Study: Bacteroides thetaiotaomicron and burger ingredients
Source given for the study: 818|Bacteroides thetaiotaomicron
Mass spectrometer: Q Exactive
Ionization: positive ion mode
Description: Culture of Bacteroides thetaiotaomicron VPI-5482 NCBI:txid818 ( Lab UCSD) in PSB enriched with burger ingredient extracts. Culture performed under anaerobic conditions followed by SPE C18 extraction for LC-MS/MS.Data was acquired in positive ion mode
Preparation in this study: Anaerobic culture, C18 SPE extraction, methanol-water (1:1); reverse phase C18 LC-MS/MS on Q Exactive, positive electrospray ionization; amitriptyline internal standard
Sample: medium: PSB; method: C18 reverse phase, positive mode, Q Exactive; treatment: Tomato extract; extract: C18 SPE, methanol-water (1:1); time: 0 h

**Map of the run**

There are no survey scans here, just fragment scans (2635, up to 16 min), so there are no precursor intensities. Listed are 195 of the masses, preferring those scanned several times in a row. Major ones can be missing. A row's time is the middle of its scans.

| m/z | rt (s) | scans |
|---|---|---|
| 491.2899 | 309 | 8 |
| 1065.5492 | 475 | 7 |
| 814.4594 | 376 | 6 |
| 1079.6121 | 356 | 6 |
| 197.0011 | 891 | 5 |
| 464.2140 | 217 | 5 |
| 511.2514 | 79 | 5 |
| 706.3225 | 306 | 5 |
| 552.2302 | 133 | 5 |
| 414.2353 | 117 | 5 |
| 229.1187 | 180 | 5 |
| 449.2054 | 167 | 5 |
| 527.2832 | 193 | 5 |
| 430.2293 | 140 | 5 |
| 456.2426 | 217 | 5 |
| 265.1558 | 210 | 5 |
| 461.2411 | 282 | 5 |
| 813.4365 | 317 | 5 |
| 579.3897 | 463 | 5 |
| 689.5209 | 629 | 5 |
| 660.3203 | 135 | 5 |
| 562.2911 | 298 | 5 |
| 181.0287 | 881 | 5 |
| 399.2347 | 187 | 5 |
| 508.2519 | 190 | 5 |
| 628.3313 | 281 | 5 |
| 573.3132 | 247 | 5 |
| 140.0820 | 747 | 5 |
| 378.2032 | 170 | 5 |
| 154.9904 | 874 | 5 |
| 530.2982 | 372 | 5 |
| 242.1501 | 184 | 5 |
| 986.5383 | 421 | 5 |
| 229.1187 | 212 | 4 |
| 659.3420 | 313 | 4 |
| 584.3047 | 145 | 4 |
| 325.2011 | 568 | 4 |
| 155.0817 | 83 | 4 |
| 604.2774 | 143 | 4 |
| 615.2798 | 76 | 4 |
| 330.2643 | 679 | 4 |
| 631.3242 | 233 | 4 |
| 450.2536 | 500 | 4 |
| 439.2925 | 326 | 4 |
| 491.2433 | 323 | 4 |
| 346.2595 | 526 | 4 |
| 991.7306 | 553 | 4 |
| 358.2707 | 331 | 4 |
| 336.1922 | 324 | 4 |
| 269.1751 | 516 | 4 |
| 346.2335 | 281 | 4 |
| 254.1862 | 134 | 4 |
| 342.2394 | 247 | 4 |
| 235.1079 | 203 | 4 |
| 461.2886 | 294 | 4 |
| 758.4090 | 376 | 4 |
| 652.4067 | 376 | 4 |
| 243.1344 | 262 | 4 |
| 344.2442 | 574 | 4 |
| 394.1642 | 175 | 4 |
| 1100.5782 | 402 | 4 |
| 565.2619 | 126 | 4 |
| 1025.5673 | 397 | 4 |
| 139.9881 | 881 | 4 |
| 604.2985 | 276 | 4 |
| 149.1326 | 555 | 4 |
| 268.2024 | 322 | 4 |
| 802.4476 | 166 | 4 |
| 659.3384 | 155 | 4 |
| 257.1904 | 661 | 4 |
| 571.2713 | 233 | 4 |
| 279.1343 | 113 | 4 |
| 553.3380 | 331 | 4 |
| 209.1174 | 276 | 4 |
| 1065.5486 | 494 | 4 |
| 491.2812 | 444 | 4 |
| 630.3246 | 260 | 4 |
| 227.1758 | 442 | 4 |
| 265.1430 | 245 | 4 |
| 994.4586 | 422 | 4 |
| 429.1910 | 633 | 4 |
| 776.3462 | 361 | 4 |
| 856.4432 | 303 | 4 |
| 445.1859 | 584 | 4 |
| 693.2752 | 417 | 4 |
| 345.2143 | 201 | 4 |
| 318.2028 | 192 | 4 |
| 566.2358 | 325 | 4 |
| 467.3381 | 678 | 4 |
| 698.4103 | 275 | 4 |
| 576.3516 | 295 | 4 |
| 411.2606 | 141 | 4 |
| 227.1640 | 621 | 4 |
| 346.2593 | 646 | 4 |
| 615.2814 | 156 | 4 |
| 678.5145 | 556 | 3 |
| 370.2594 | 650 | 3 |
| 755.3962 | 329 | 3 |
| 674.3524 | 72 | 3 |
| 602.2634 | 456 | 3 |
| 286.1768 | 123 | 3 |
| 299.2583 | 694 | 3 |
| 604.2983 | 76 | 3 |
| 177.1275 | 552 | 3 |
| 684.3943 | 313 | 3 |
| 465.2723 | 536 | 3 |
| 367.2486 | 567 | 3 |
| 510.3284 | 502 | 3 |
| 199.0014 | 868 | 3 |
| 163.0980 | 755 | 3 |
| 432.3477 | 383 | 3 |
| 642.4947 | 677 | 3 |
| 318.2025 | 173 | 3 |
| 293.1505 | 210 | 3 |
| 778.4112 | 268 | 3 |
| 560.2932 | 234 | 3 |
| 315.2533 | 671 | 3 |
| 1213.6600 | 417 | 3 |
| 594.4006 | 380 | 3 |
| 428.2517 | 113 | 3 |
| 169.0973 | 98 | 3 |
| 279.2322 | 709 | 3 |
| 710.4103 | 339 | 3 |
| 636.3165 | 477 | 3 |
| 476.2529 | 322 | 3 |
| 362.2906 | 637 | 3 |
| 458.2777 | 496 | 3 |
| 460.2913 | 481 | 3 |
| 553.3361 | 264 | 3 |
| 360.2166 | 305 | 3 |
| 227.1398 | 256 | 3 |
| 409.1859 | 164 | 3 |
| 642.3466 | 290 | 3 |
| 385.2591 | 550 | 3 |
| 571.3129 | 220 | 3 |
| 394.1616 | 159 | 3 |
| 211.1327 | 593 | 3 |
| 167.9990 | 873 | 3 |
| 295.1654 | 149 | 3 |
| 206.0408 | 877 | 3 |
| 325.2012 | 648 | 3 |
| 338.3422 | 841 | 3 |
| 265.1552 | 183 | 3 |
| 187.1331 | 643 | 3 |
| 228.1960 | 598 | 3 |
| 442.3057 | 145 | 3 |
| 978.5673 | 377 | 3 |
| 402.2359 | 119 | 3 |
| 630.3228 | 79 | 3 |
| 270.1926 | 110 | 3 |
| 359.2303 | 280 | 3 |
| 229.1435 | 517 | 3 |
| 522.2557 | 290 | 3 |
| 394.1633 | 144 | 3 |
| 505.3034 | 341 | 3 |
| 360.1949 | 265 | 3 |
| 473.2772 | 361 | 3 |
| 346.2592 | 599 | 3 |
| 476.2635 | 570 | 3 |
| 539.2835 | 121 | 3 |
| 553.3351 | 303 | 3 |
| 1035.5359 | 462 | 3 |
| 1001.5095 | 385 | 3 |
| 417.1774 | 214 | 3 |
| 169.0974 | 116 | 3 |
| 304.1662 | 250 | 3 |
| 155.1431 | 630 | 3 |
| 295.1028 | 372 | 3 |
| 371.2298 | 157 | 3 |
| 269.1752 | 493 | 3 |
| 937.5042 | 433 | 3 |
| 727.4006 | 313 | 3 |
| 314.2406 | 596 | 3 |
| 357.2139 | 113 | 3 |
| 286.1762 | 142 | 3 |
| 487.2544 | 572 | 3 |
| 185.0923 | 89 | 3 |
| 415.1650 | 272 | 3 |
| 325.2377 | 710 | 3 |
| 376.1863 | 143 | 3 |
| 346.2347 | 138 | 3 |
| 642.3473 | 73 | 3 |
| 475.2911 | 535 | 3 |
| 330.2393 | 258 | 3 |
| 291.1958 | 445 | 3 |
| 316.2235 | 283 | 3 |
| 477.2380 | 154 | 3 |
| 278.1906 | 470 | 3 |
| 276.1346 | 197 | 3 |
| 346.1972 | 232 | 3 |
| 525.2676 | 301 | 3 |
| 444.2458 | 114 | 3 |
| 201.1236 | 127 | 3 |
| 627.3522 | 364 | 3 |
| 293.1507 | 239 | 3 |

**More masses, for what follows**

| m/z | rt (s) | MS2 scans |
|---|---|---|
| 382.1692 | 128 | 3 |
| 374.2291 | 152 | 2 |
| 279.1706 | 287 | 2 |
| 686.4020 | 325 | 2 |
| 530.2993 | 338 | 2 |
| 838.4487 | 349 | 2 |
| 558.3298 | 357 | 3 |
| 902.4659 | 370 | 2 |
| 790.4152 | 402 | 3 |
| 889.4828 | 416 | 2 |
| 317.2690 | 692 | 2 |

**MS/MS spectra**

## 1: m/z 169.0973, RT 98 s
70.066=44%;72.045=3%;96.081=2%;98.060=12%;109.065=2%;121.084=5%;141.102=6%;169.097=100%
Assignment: Likely Cyclo(-Ala-Pro), CC1N=C(O)C2CCCN2C1=O (C8H12N2O2, [M+H]+).
Peak assignments:
70.066: C4H8N+ pyrrolinium (proline/pyrrolidine immonium)
72.045: C3H6NO+ (loss of C5H7NO)
96.081: C6H10N+ (loss of C2H3NO2)
98.060: C5H8NO+ (loss of C3H5NO)
109.065: C7H9O+ (loss of CH4N2O)
141.102: C7H13N2O+ (loss of CO)
169.097: C8H13N2O2+ (precursor)
Candidates for C8H12N2O2 [M+H]+, with the chance of each:
Cyclo(-Ala-Pro), CC1N=C(O)C2CCCN2C1=O: 0.71
something else: 0.29

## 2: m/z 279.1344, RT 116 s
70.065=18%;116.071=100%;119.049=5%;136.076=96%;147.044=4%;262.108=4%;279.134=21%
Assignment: [M+H]+ of tyrosyl-proline (C14H18N2O4); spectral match. NC(Cc1ccc(O)cc1)C(=O)N1CCCC1C(=O)O. Compound class: Carboxylic acids and derivatives.
Peak assignments:
70.065: C4H8N+ pyrrolinium (proline/pyrrolidine immonium)
116.071: C5H10NO2+ (*N1CCCC1C(=O)O)
119.049: C8H7O+
136.076: C8H10NO+ tyrosine immonium
147.044: C9H7O2+
262.108: C14H16NO4+ (loss of NH3)
279.134: C14H19N2O4+ (precursor)

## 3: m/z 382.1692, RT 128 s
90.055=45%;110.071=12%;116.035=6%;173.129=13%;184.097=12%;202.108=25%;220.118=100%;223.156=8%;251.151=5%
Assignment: Tentatively CC(C)(COC1OC(CO)C(O)C(O)C1O)C(O)C(=O)NCCC(=O)O or a related isomer (C15H27NO10, [M+H]+). Class: Fatty Acyls.
Peak assignments:
90.055: C3H8NO2+
116.035: C4H6NO3+
184.097: C9H14NO3+
202.108: C9H16NO4+
220.118: C9H18NO5+
Candidates for C15H27NO10 [M+H]+, with the chance of each:
CC(C)(COC1OC(CO)C(O)C(O)C1O)C(O)C(=O)NCCC(=O)O: 0.23
something else: 0.77

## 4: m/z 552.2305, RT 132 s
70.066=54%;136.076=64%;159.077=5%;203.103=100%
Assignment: Tentatively CC(NC(=O)C(N)CC(=O)O)C(=O)NC(Cc1ccc(O)cc1)C(=O)N1CCCC1C(=O)NC(CO)C(=O)O or a related isomer (C24H33N5O10, [M+H]+). Class: Polypeptides.
Peak assignments:
70.066: C4H8N+
136.076: C8H10NO+
159.077: C6H11N2O3+
203.103: C8H15N2O4+
Candidates for C24H33N5O10 [M+H]+, with the chance of each:
CC(NC(=O)C(N)CC(=O)O)C(=O)NC(Cc1ccc(O)cc1)C(=O)N1CCCC1C(=O)NC(CO)C(=O)O: 0.24
NCC(=O)NC(CCC(=O)O)C(=O)NC(Cc1ccc(O)cc1)C(=O)N1CCCC1C(=O)NC(CO)C(=O)O (in silico): 0.03
something else: 0.73

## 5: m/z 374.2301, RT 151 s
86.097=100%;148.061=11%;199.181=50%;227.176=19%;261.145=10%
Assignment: Tentatively Ile-Ile-Glu, CCC(C)C(N)C(=O)NC(C(=O)NC(CCC(=O)O)C(=O)O)C(C)CC or a related isomer (C17H31N3O6, [M+H]+).
Peak assignments:
86.097: C5H12N+
148.061: C5H10NO4+
199.181: C11H23N2O+
227.176: C12H23N2O2+
261.145: C11H21N2O5+
Candidates for C17H31N3O6 [M+H]+, with the chance of each:
Ile-Ile-Glu, CCC(C)C(N)C(=O)NC(C(=O)NC(CCC(=O)O)C(=O)O)C(C)CC: 0.17
Leu-Leu-Glu, CC(C)CC(N)C(=O)NC(CC(C)C)C(=O)NC(CCC(=O)O)C(=O)O: 0.10
Ile-Leu-Glu, CCC(C)C(N)C(=O)NC(CC(C)C)C(=O)NC(CCC(=O)O)C(=O)O: 0.07
Leu-Ile-Glu, CCC(C)C(NC(=O)C(N)CC(C)C)C(=O)NC(CCC(=O)O)C(=O)O: 0.05
something else: 0.61

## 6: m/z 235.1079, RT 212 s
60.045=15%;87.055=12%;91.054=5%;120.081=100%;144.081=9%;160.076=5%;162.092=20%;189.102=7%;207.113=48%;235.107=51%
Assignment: Tentatively CYCLO(-PHE-SER), O=C1NC(Cc2ccccc2)C(=O)NC1CO or a related isomer (C12H14N2O3, [M+H]+). Class: Carboxylic acids and derivatives.
Peak assignments:
60.045: C2H6NO+
87.055: C3H7N2O+
91.054: C7H7+
120.081: C8H10N+
144.081: C10H10N+ (loss of C2H5NO3)
160.076: C10H10NO+ (loss of C2H5NO2)
162.092: C10H12NO+ (loss of C2H3NO2)
189.102: C11H13N2O+ (loss of CH2O2)
207.113: C11H15N2O2+ (loss of CO)
235.107: C12H15N2O3+ (precursor)

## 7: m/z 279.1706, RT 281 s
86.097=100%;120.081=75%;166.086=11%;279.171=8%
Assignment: Tentatively H-Leu-Phe-OH, CC(C)CC(N)C(=O)NC(Cc1ccccc1)C(=O)O or a related isomer (C15H22N2O3, [M+H]+). Class: Carboxylic acids and derivatives.
Peak assignments:
86.097: C5H12N+
120.081: C8H10N+
166.086: C9H12NO2+
279.171: C15H23N2O3+ (precursor)

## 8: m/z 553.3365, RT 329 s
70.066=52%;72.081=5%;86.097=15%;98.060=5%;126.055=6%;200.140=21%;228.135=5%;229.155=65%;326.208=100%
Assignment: Tentatively CCC(C)C(NC(=O)C(N)CC(N)=O)C(=O)N1CCCC1C(=O)N1CCCC1C(=O)NC(CC(C)C)C(=O)O or a related isomer (C26H44N6O7, [M+H]+). A better scan would help confirm this.
Peak assignments:
70.066: C4H8N+
72.081: C4H10N+
86.097: C5H12N+
98.060: C5H8NO+
126.055: C6H8NO2+
200.140: C9H18N3O2+
228.135: C10H18N3O3+
229.155: C11H21N2O3+
326.208: C16H28N3O4+
Candidates for C26H44N6O7 [M+H]+, with the chance of each:
CCC(C)C(NC(=O)C(N)CC(N)=O)C(=O)N1CCCC1C(=O)N1CCCC1C(=O)NC(CC(C)C)C(=O)O: 0.28
CCC(C)C(NC(=O)C1CCCN1C(=O)C1CCCN1C(=O)C(NC(=O)C(N)CC(N)=O)C(C)CC)C(=O)O (in silico): 0.08
something else: 0.64

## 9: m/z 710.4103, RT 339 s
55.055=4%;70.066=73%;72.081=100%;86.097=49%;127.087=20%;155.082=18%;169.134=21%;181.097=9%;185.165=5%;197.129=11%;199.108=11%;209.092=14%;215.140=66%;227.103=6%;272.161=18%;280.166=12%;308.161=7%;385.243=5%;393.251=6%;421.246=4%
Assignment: Likely CC(C)CC(NC(=O)C(NC(=O)C1CCCN1C(=O)C(N)CCC(=O)O)C(C)C)C(=O)NCC(=O)N1CCCC1C(=O)NC(C(=O)O)C(C)C or a close isomer (C33H55N7O10, [M+H]+).
Peak assignments:
55.055: C4H7+
70.066: C4H8N+
72.081: C4H10N+
86.097: C5H12N+
127.087: C6H11N2O+
155.082: C7H11N2O2+
169.134: C9H17N2O+
181.097: C9H13N2O2+
185.165: C10H21N2O+
197.129: C10H17N2O2+
199.108: C9H15N2O3+
209.092: C10H13N2O3+
215.140: C10H19N2O3+
227.103: C10H15N2O4+
272.161: C12H22N3O4+
280.166: C14H22N3O3+
308.161: C15H22N3O4+
385.243: C17H37O9+
393.251: C20H33N4O4+
421.246: C21H33N4O5+

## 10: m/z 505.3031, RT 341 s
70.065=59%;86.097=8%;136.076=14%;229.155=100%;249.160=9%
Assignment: Tentatively CCC(C)C(NC(=O)C1CCCN1C(=O)C(NC(=O)C(N)Cc1ccc(O)cc1)C(C)CC)C(=O)O or a related isomer (C26H40N4O6, [M+H]+).
Peak assignments:
70.065: C4H8N+
86.097: C5H12N+
136.076: C8H10NO+
229.155: C11H21N2O3+
249.160: C14H21N2O2+

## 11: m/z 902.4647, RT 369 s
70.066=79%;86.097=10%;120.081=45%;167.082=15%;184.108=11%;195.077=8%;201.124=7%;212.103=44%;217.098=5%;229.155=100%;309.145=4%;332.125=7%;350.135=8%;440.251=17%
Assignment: Tentatively CCC(C)C(NC(=O)C1CCCN1C(=O)C(CC(N)=O)NC(=O)C1CCCN1C(=O)C(NC(=O)C(CC(=O)O)NC(=O)C(CO)NC(=O)C(N)Cc1ccccc1)C(C)CC)C(=O)O or a related isomer (C42H63N9O13, [M+H]+).
Peak assignments:
70.066: C4H8N+
86.097: C5H12N+
120.081: C8H10N+
167.082: C8H11N2O2+
184.108: C8H14N3O2+
195.077: C9H11N2O3+
201.124: C9H17N2O3+
212.103: C9H14N3O3+
217.098: C12H13N2O2+
229.155: C11H21N2O3+
Candidates for C42H63N9O13 [M+H]+, with the chance of each:
CCC(C)C(NC(=O)C1CCCN1C(=O)C(CC(N)=O)NC(=O)C1CCCN1C(=O)C(NC(=O)C(CC(=O)O)NC(=O)C(CO)NC(=O)C(N)Cc1ccccc1)C(C)CC)C(=O)O: 0.28
CCC(C)C(NC(=O)C(CC(=O)O)NC(=O)C(CO)NC(=O)C(N)Cc1ccccc1)C(=O)N1CCCC1C(=O)NC(CC(N)=O)C(=O)N1CCCC1C(=O)NC(CC(C)C)C(=O)O (in silico): 0.03
something else: 0.69

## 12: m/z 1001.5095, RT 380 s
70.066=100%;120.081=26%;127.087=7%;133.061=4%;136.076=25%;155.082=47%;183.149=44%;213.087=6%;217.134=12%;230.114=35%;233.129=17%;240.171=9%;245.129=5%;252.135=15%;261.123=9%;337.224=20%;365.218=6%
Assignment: Tentatively CCC(C)C(NC(=O)C1CCCN1C(=O)CNC(=O)C1CCCN1C(=O)C(Cc1ccccc1)NC(=O)C1CCCN1C(=O)C(N)Cc1ccc(O)cc1)C(=O)N1CCCC1C(=O)NC(CC(N)=O)C(=O)O or a related isomer (C50H68N10O12, [M+H]+).
Peak assignments:
70.066: C4H8N+
120.081: C8H10N+
127.087: C6H11N2O+
133.061: C4H9N2O3+
136.076: C8H10NO+
155.082: C7H11N2O2+
183.149: C10H19N2O+
213.087: C9H13N2O4+
217.134: C13H17N2O+
230.114: C9H16N3O4+
233.129: C13H17N2O2+
240.171: C12H22N3O2+
245.129: C14H17N2O2+
252.135: C12H18N3O3+
261.123: C14H17N2O3+
Candidates for C50H68N10O12 [M+H]+, with the chance of each:
CCC(C)C(NC(=O)C1CCCN1C(=O)CNC(=O)C1CCCN1C(=O)C(Cc1ccccc1)NC(=O)C1CCCN1C(=O)C(N)Cc1ccc(O)cc1)C(=O)N1CCCC1C(=O)NC(CC(N)=O)C(=O)O: 0.41
something else: 0.59

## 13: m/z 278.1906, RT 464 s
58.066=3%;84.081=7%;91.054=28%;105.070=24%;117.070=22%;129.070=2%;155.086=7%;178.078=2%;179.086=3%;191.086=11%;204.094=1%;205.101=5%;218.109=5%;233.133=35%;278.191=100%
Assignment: C20H23N, seen as [M+H]+. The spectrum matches Amitriptyline, CN(C)CCC=C1c2ccccc2CCc2ccccc21 (MSI level 2). Class: Dibenzocycloheptenes.
Peak assignments:
58.066: C3H8N+ dimethyliminium
84.081: C5H10N+
91.054: C7H7+ benzyl/tropylium
105.070: C8H9+
117.070: C9H9+
129.070: C10H9+
155.086: C12H11+
179.086: C14H11+ (loss of C6H13N)
191.086: C15H11+ (loss of C5H13N)
205.101: C16H13+ (*C=C1c2ccccc2CCc2ccccc21)
218.109: C17H14+•
233.133: C18H17+ (loss of C2H7N)
278.191: C20H24N+ (precursor)

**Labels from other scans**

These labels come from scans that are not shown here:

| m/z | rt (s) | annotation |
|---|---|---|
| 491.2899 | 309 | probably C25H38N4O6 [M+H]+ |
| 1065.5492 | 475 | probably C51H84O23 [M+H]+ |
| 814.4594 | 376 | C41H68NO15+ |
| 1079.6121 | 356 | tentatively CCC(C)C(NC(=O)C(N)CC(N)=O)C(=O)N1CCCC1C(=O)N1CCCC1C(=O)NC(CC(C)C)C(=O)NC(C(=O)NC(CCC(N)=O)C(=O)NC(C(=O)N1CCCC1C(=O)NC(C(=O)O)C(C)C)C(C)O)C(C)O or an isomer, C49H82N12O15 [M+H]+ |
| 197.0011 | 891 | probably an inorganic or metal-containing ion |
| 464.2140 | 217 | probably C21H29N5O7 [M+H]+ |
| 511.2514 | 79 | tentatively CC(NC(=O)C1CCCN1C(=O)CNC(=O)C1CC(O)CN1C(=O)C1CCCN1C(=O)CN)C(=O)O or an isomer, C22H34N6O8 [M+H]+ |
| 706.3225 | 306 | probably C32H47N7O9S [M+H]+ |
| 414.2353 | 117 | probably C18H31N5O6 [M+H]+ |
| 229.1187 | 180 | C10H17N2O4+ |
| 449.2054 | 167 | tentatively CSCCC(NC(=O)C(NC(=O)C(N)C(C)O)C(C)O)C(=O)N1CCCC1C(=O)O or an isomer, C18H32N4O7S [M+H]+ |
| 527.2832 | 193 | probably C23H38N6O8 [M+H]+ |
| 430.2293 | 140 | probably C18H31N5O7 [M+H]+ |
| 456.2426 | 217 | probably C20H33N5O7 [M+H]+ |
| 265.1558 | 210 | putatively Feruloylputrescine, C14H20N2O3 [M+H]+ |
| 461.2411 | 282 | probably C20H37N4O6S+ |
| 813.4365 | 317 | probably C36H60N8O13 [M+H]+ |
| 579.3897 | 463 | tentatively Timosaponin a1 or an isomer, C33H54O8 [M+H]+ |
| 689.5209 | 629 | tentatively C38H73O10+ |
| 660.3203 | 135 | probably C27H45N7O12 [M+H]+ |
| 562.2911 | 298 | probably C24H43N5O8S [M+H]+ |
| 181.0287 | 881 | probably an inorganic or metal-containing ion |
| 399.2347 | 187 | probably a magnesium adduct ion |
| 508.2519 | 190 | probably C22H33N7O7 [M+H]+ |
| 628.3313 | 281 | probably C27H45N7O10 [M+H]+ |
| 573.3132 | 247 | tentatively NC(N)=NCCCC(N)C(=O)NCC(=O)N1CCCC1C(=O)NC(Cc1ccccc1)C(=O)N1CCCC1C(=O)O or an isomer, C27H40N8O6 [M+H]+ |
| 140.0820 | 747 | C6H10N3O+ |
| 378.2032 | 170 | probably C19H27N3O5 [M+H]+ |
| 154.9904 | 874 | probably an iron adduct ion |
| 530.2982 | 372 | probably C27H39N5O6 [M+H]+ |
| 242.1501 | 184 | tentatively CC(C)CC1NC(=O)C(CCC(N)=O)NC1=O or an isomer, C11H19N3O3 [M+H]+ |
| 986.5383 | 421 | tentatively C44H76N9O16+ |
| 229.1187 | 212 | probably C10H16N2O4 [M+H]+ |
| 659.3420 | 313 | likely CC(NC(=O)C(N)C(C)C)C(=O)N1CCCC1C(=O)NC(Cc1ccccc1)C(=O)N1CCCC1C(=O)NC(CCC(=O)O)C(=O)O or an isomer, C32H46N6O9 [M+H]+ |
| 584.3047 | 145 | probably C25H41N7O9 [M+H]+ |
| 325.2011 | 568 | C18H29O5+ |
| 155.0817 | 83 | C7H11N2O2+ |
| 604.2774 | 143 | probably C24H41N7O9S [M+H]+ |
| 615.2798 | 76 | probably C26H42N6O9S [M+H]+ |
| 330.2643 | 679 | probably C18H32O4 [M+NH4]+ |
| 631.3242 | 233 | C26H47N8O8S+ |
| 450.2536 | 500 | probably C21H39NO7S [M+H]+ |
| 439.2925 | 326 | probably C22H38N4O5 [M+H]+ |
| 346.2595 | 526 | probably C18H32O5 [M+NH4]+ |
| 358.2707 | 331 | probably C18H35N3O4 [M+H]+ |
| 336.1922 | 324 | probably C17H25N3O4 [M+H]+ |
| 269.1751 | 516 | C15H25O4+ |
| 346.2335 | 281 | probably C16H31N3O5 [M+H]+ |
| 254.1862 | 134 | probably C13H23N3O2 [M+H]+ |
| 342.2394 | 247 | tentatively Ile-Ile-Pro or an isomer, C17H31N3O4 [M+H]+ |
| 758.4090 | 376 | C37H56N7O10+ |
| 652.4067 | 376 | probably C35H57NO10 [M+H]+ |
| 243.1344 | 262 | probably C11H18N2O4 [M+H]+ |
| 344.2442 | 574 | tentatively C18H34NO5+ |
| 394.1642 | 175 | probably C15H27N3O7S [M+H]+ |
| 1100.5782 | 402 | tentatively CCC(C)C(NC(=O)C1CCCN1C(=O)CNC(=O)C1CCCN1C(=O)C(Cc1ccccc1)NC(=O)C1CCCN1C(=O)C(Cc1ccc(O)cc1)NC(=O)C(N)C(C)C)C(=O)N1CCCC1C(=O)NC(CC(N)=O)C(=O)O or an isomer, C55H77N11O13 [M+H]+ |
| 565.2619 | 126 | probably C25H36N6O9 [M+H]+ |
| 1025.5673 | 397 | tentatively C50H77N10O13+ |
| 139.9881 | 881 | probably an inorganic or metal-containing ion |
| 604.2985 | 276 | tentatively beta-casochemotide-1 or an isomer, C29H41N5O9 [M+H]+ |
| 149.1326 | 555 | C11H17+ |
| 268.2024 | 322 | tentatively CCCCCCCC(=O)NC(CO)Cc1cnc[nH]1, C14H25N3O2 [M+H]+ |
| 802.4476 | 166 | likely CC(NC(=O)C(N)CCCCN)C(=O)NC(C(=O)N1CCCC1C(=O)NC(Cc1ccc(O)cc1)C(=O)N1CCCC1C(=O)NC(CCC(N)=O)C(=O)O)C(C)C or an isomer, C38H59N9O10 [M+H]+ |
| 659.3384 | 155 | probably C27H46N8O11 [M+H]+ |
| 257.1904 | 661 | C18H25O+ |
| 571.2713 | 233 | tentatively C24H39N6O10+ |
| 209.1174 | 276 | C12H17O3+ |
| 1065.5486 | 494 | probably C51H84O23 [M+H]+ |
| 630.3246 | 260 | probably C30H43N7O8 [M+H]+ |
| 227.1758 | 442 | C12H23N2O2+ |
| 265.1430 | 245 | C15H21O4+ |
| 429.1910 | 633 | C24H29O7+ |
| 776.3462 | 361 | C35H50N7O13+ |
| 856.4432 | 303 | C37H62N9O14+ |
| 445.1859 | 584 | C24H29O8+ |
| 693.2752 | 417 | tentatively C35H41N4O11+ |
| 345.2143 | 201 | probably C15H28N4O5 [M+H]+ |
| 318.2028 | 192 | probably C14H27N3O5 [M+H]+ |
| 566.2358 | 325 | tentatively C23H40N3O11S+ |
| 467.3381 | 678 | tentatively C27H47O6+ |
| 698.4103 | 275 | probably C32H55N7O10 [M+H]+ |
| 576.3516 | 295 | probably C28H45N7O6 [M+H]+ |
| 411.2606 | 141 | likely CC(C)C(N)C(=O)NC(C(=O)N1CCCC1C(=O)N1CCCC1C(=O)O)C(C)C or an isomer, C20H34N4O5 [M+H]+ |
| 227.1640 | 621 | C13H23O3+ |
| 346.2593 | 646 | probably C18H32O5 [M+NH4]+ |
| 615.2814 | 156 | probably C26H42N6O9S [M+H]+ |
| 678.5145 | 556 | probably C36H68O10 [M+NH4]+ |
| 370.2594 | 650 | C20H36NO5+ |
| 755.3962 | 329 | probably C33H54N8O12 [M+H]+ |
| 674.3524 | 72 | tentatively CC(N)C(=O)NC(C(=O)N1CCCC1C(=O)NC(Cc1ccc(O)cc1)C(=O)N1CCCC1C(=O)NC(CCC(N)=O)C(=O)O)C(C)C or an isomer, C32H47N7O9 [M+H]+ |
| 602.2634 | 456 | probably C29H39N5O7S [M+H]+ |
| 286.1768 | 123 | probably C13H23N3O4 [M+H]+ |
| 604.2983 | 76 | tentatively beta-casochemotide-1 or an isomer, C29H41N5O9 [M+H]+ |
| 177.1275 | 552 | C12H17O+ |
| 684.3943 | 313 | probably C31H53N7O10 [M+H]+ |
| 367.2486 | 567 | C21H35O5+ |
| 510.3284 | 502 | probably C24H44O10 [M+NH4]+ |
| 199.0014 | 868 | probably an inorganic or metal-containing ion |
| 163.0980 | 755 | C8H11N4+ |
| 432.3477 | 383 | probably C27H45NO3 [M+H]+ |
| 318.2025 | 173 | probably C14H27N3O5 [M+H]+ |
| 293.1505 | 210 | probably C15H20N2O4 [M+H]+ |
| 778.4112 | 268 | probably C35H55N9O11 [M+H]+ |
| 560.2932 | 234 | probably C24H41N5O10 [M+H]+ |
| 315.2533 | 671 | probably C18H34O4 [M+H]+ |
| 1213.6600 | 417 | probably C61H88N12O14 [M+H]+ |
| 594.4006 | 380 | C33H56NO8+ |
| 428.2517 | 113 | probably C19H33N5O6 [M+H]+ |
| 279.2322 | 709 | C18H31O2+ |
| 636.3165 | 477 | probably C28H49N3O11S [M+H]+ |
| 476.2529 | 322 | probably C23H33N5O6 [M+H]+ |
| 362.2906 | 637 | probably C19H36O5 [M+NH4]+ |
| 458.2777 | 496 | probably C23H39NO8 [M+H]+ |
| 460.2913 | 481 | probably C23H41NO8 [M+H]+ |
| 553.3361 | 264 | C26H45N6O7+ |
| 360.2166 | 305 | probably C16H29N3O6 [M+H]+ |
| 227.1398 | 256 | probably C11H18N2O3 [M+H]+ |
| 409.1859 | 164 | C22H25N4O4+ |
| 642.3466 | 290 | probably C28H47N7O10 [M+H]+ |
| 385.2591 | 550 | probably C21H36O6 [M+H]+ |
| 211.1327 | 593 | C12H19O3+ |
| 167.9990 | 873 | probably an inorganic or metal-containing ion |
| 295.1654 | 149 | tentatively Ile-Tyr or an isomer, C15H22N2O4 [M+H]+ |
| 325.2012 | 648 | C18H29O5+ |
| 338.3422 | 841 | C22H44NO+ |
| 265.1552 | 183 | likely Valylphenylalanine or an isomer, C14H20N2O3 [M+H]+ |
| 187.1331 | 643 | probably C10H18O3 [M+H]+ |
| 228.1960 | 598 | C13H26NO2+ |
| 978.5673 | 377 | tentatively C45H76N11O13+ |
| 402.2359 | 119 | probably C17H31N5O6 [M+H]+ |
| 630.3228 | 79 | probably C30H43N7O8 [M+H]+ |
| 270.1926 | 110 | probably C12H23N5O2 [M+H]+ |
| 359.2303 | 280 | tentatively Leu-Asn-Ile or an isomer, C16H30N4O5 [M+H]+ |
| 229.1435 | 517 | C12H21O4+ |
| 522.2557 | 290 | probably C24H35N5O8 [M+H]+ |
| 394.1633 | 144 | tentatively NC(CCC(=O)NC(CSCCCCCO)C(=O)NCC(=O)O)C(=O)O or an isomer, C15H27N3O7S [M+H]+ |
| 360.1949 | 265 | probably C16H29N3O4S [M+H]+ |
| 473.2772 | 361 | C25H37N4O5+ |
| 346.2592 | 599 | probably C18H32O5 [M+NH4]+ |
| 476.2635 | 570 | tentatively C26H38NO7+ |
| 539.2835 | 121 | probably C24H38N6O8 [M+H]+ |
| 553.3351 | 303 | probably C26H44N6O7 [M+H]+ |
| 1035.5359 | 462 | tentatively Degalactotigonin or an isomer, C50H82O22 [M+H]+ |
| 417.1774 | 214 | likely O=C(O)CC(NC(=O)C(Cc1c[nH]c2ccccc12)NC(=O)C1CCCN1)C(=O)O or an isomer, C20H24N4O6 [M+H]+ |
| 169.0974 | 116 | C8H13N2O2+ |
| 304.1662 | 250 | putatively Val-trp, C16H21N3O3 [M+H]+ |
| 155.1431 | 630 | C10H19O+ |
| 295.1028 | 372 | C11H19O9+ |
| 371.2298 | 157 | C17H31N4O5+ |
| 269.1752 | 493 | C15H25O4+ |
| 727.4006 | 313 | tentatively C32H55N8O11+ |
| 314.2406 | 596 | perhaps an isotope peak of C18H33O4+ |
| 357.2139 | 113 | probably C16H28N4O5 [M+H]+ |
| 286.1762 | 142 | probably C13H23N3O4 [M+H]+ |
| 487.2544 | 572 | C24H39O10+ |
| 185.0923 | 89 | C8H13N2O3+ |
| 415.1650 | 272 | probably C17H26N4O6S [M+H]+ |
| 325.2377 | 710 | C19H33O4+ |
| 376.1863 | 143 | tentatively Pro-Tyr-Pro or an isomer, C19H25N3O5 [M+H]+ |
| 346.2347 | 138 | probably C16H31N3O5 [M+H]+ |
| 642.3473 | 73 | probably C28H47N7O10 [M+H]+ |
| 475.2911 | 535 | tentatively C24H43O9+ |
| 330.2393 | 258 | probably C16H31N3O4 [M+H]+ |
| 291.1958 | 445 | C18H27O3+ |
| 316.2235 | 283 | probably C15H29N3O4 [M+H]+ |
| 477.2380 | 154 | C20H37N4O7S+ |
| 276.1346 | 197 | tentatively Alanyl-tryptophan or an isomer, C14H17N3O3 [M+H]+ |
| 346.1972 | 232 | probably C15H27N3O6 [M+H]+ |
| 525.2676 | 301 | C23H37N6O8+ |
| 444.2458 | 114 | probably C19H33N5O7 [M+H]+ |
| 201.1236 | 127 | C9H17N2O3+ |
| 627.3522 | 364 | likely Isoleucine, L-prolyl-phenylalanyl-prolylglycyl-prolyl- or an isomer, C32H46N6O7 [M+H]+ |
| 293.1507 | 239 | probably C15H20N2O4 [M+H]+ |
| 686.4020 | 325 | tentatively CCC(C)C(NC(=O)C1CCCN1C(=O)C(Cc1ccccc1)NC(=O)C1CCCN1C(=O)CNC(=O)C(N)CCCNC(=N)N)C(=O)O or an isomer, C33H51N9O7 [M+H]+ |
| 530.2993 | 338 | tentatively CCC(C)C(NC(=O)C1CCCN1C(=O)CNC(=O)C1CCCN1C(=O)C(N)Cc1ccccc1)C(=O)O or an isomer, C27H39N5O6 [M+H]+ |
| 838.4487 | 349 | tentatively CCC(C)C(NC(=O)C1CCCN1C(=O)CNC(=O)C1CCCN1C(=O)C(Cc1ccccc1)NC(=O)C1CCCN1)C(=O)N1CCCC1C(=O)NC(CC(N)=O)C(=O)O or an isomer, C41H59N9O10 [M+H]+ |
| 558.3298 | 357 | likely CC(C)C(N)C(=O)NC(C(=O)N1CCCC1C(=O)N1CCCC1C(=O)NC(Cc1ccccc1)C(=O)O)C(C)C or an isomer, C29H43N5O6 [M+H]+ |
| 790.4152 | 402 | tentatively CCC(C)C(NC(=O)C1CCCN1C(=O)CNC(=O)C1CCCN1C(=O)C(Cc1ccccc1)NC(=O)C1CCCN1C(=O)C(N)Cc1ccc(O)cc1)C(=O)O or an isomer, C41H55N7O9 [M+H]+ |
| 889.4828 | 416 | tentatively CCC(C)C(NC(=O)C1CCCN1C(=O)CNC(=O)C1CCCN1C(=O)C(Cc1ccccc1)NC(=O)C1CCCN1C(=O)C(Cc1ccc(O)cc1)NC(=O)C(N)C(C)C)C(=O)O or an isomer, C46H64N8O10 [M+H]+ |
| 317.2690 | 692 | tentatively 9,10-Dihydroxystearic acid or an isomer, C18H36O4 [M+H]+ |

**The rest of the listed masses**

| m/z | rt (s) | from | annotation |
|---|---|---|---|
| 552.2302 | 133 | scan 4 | tentatively CC(NC(=O)C(N)CC(=O)O)C(=O)NC(Cc1ccc(O)cc1)C(=O)N1CCCC1C(=O)NC(CO)C(=O)O or an isomer, C24H33N5O10 [M+H]+ |
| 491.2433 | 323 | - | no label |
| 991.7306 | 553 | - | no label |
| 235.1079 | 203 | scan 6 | tentatively CYCLO(-PHE-SER) or an isomer, C12H14N2O3 [M+H]+ |
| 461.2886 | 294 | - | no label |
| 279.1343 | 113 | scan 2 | putatively tyrosyl-proline, C14H18N2O4 [M+H]+ |
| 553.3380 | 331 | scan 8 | tentatively CCC(C)C(NC(=O)C(N)CC(N)=O)C(=O)N1CCCC1C(=O)N1CCCC1C(=O)NC(CC(C)C)C(=O)O or an isomer, C26H44N6O7 [M+H]+ |
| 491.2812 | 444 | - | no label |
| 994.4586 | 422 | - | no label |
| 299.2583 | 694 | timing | probably [M+H-H2O]+ of the molecule that gives 317.2690 (tentatively 9,10-Dihydroxystearic acid or an isomer) |
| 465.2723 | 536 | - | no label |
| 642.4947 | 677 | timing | probably [2M+NH4]+ of the molecule that gives 330.2643 (C18H32O4) |
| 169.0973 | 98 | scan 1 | likely Cyclo(-Ala-Pro), C8H12N2O2 [M+H]+ |
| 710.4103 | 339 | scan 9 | likely CC(C)CC(NC(=O)C(NC(=O)C1CCCN1C(=O)C(N)CCC(=O)O)C(C)C)C(=O)NCC(=O)N1CCCC1C(=O)NC(C(=O)O)C(C)C or an isomer, C33H55N7O10 [M+H]+ |
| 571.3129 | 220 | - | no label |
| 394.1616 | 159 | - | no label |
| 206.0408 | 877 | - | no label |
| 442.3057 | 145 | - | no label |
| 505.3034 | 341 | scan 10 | tentatively CCC(C)C(NC(=O)C1CCCN1C(=O)C(NC(=O)C(N)Cc1ccc(O)cc1)C(C)CC)C(=O)O or an isomer, C26H40N4O6 [M+H]+ |
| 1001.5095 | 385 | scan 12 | tentatively CCC(C)C(NC(=O)C1CCCN1C(=O)CNC(=O)C1CCCN1C(=O)C(Cc1ccccc1)NC(=O)C1CCCN1C(=O)C(N)Cc1ccc(O)cc1)C(=O)N1CCCC1C(=O)NC(CC(N)=O)C(=O)O or an isomer, C50H68N10O12 [M+H]+ |
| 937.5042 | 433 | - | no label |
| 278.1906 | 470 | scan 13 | putatively Amitriptyline, C20H23N [M+H]+ |
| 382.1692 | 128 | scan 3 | tentatively CC(C)(COC1OC(CO)C(O)C(O)C1O)C(O)C(=O)NCCC(=O)O or an isomer, C15H27NO10 [M+H]+ |
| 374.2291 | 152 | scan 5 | tentatively Ile-Ile-Glu or an isomer, C17H31N3O6 [M+H]+ |
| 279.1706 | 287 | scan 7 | tentatively H-Leu-Phe-OH or an isomer, C15H22N2O3 [M+H]+ |
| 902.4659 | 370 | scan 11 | tentatively CCC(C)C(NC(=O)C1CCCN1C(=O)C(CC(N)=O)NC(=O)C1CCCN1C(=O)C(NC(=O)C(CC(=O)O)NC(=O)C(CO)NC(=O)C(N)Cc1ccccc1)C(C)CC)C(=O)O or an isomer, C42H63N9O13 [M+H]+ |

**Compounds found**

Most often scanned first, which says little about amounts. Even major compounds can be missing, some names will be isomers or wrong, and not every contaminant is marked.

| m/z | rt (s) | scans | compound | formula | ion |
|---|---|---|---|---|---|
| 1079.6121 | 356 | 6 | tentatively CCC(C)C(NC(=O)C(N)CC(N)=O)C(=O)N1CCCC1C(=O)N1CCCC1C(=O)NC(CC(C)C)C(=O)NC(C(=O)NC(CCC(N)=O)C(=O)NC(C(=O)N1CCCC1C(=O)NC(C(=O)O)C(C)C)C(C)O)C(C)O or an isomer | C49H82N12O15 | [M+H]+ |
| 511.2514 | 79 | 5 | tentatively CC(NC(=O)C1CCCN1C(=O)CNC(=O)C1CC(O)CN1C(=O)C1CCCN1C(=O)CN)C(=O)O or an isomer | C22H34N6O8 | [M+H]+ |
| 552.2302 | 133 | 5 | tentatively CC(NC(=O)C(N)CC(=O)O)C(=O)NC(Cc1ccc(O)cc1)C(=O)N1CCCC1C(=O)NC(CO)C(=O)O or an isomer | C24H33N5O10 | [M+H]+ |
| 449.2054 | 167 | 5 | tentatively CSCCC(NC(=O)C(NC(=O)C(N)C(C)O)C(C)O)C(=O)N1CCCC1C(=O)O or an isomer | C18H32N4O7S | [M+H]+ |
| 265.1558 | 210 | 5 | putatively Feruloylputrescine | C14H20N2O3 | [M+H]+ |
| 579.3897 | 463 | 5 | tentatively Timosaponin a1 or an isomer | C33H54O8 | [M+H]+ |
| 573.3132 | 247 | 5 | tentatively NC(N)=NCCCC(N)C(=O)NCC(=O)N1CCCC1C(=O)NC(Cc1ccccc1)C(=O)N1CCCC1C(=O)O or an isomer | C27H40N8O6 | [M+H]+ |
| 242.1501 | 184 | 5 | tentatively CC(C)CC1NC(=O)C(CCC(N)=O)NC1=O or an isomer | C11H19N3O3 | [M+H]+ |
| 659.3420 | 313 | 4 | likely CC(NC(=O)C(N)C(C)C)C(=O)N1CCCC1C(=O)NC(Cc1ccccc1)C(=O)N1CCCC1C(=O)NC(CCC(=O)O)C(=O)O or an isomer | C32H46N6O9 | [M+H]+ |
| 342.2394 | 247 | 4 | tentatively Ile-Ile-Pro or an isomer | C17H31N3O4 | [M+H]+ |
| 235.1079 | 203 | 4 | tentatively CYCLO(-PHE-SER) or an isomer | C12H14N2O3 | [M+H]+ |
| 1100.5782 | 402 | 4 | tentatively CCC(C)C(NC(=O)C1CCCN1C(=O)CNC(=O)C1CCCN1C(=O)C(Cc1ccccc1)NC(=O)C1CCCN1C(=O)C(Cc1ccc(O)cc1)NC(=O)C(N)C(C)C)C(=O)N1CCCC1C(=O)NC(CC(N)=O)C(=O)O or an isomer | C55H77N11O13 | [M+H]+ |
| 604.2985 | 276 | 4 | tentatively beta-casochemotide-1 or an isomer | C29H41N5O9 | [M+H]+ |
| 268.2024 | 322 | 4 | tentatively CCCCCCCC(=O)NC(CO)Cc1cnc[nH]1 | C14H25N3O2 | [M+H]+ |
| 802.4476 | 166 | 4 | likely CC(NC(=O)C(N)CCCCN)C(=O)NC(C(=O)N1CCCC1C(=O)NC(Cc1ccc(O)cc1)C(=O)N1CCCC1C(=O)NC(CCC(N)=O)C(=O)O)C(C)C or an isomer | C38H59N9O10 | [M+H]+ |
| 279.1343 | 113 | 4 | putatively tyrosyl-proline | C14H18N2O4 | [M+H]+ |
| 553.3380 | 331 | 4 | tentatively CCC(C)C(NC(=O)C(N)CC(N)=O)C(=O)N1CCCC1C(=O)N1CCCC1C(=O)NC(CC(C)C)C(=O)O or an isomer | C26H44N6O7 | [M+H]+ |
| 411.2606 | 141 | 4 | likely CC(C)C(N)C(=O)NC(C(=O)N1CCCC1C(=O)N1CCCC1C(=O)O)C(C)C or an isomer | C20H34N4O5 | [M+H]+ |
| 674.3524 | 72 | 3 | tentatively CC(N)C(=O)NC(C(=O)N1CCCC1C(=O)NC(Cc1ccc(O)cc1)C(=O)N1CCCC1C(=O)NC(CCC(N)=O)C(=O)O)C(C)C or an isomer | C32H47N7O9 | [M+H]+ |
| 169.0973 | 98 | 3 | likely Cyclo(-Ala-Pro) | C8H12N2O2 | [M+H]+ |
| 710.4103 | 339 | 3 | likely CC(C)CC(NC(=O)C(NC(=O)C1CCCN1C(=O)C(N)CCC(=O)O)C(C)C)C(=O)NCC(=O)N1CCCC1C(=O)NC(C(=O)O)C(C)C or an isomer | C33H55N7O10 | [M+H]+ |
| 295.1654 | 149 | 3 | tentatively Ile-Tyr or an isomer | C15H22N2O4 | [M+H]+ |
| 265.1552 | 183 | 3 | likely Valylphenylalanine or an isomer | C14H20N2O3 | [M+H]+ |
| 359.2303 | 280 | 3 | tentatively Leu-Asn-Ile or an isomer | C16H30N4O5 | [M+H]+ |
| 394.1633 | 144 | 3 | tentatively NC(CCC(=O)NC(CSCCCCCO)C(=O)NCC(=O)O)C(=O)O or an isomer | C15H27N3O7S | [M+H]+ |
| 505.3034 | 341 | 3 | tentatively CCC(C)C(NC(=O)C1CCCN1C(=O)C(NC(=O)C(N)Cc1ccc(O)cc1)C(C)CC)C(=O)O or an isomer | C26H40N4O6 | [M+H]+ |
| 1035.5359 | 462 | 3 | tentatively Degalactotigonin or an isomer | C50H82O22 | [M+H]+ |
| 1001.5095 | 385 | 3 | tentatively CCC(C)C(NC(=O)C1CCCN1C(=O)CNC(=O)C1CCCN1C(=O)C(Cc1ccccc1)NC(=O)C1CCCN1C(=O)C(N)Cc1ccc(O)cc1)C(=O)N1CCCC1C(=O)NC(CC(N)=O)C(=O)O or an isomer | C50H68N10O12 | [M+H]+ |
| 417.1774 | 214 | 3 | likely O=C(O)CC(NC(=O)C(Cc1c[nH]c2ccccc12)NC(=O)C1CCCN1)C(=O)O or an isomer | C20H24N4O6 | [M+H]+ |
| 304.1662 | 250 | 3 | putatively Val-trp | C16H21N3O3 | [M+H]+ |
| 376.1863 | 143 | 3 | tentatively Pro-Tyr-Pro or an isomer | C19H25N3O5 | [M+H]+ |
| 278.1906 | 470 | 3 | putatively Amitriptyline | C20H23N | [M+H]+ |
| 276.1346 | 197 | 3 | tentatively Alanyl-tryptophan or an isomer | C14H17N3O3 | [M+H]+ |
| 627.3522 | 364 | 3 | likely Isoleucine, L-prolyl-phenylalanyl-prolylglycyl-prolyl- or an isomer | C32H46N6O7 | [M+H]+ |
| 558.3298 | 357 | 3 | likely CC(C)C(N)C(=O)NC(C(=O)N1CCCC1C(=O)N1CCCC1C(=O)NC(Cc1ccccc1)C(=O)O)C(C)C or an isomer | C29H43N5O6 | [M+H]+ |
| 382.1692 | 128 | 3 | tentatively CC(C)(COC1OC(CO)C(O)C(O)C1O)C(O)C(=O)NCCC(=O)O or an isomer | C15H27NO10 | [M+H]+ |
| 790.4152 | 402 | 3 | tentatively CCC(C)C(NC(=O)C1CCCN1C(=O)CNC(=O)C1CCCN1C(=O)C(Cc1ccccc1)NC(=O)C1CCCN1C(=O)C(N)Cc1ccc(O)cc1)C(=O)O or an isomer | C41H55N7O9 | [M+H]+ |
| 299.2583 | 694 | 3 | tentatively 9,10-Dihydroxystearic acid or an isomer | C18H36O4 | probably [M+H-H2O]+ |
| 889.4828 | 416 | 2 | tentatively CCC(C)C(NC(=O)C1CCCN1C(=O)CNC(=O)C1CCCN1C(=O)C(Cc1ccccc1)NC(=O)C1CCCN1C(=O)C(Cc1ccc(O)cc1)NC(=O)C(N)C(C)C)C(=O)O or an isomer | C46H64N8O10 | [M+H]+ |
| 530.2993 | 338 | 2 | tentatively CCC(C)C(NC(=O)C1CCCN1C(=O)CNC(=O)C1CCCN1C(=O)C(N)Cc1ccccc1)C(=O)O or an isomer | C27H39N5O6 | [M+H]+ |
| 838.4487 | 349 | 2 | tentatively CCC(C)C(NC(=O)C1CCCN1C(=O)CNC(=O)C1CCCN1C(=O)C(Cc1ccccc1)NC(=O)C1CCCN1)C(=O)N1CCCC1C(=O)NC(CC(N)=O)C(=O)O or an isomer | C41H59N9O10 | [M+H]+ |
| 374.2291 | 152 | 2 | tentatively Ile-Ile-Glu or an isomer | C17H31N3O6 | [M+H]+ |
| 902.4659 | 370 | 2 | tentatively CCC(C)C(NC(=O)C1CCCN1C(=O)C(CC(N)=O)NC(=O)C1CCCN1C(=O)C(NC(=O)C(CC(=O)O)NC(=O)C(CO)NC(=O)C(N)Cc1ccccc1)C(C)CC)C(=O)O or an isomer | C42H63N9O13 | [M+H]+ |
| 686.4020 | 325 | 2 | tentatively CCC(C)C(NC(=O)C1CCCN1C(=O)C(Cc1ccccc1)NC(=O)C1CCCN1C(=O)CNC(=O)C(N)CCCNC(=N)N)C(=O)O or an isomer | C33H51N9O7 | [M+H]+ |
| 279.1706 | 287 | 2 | tentatively H-Leu-Phe-OH or an isomer | C15H22N2O3 | [M+H]+ |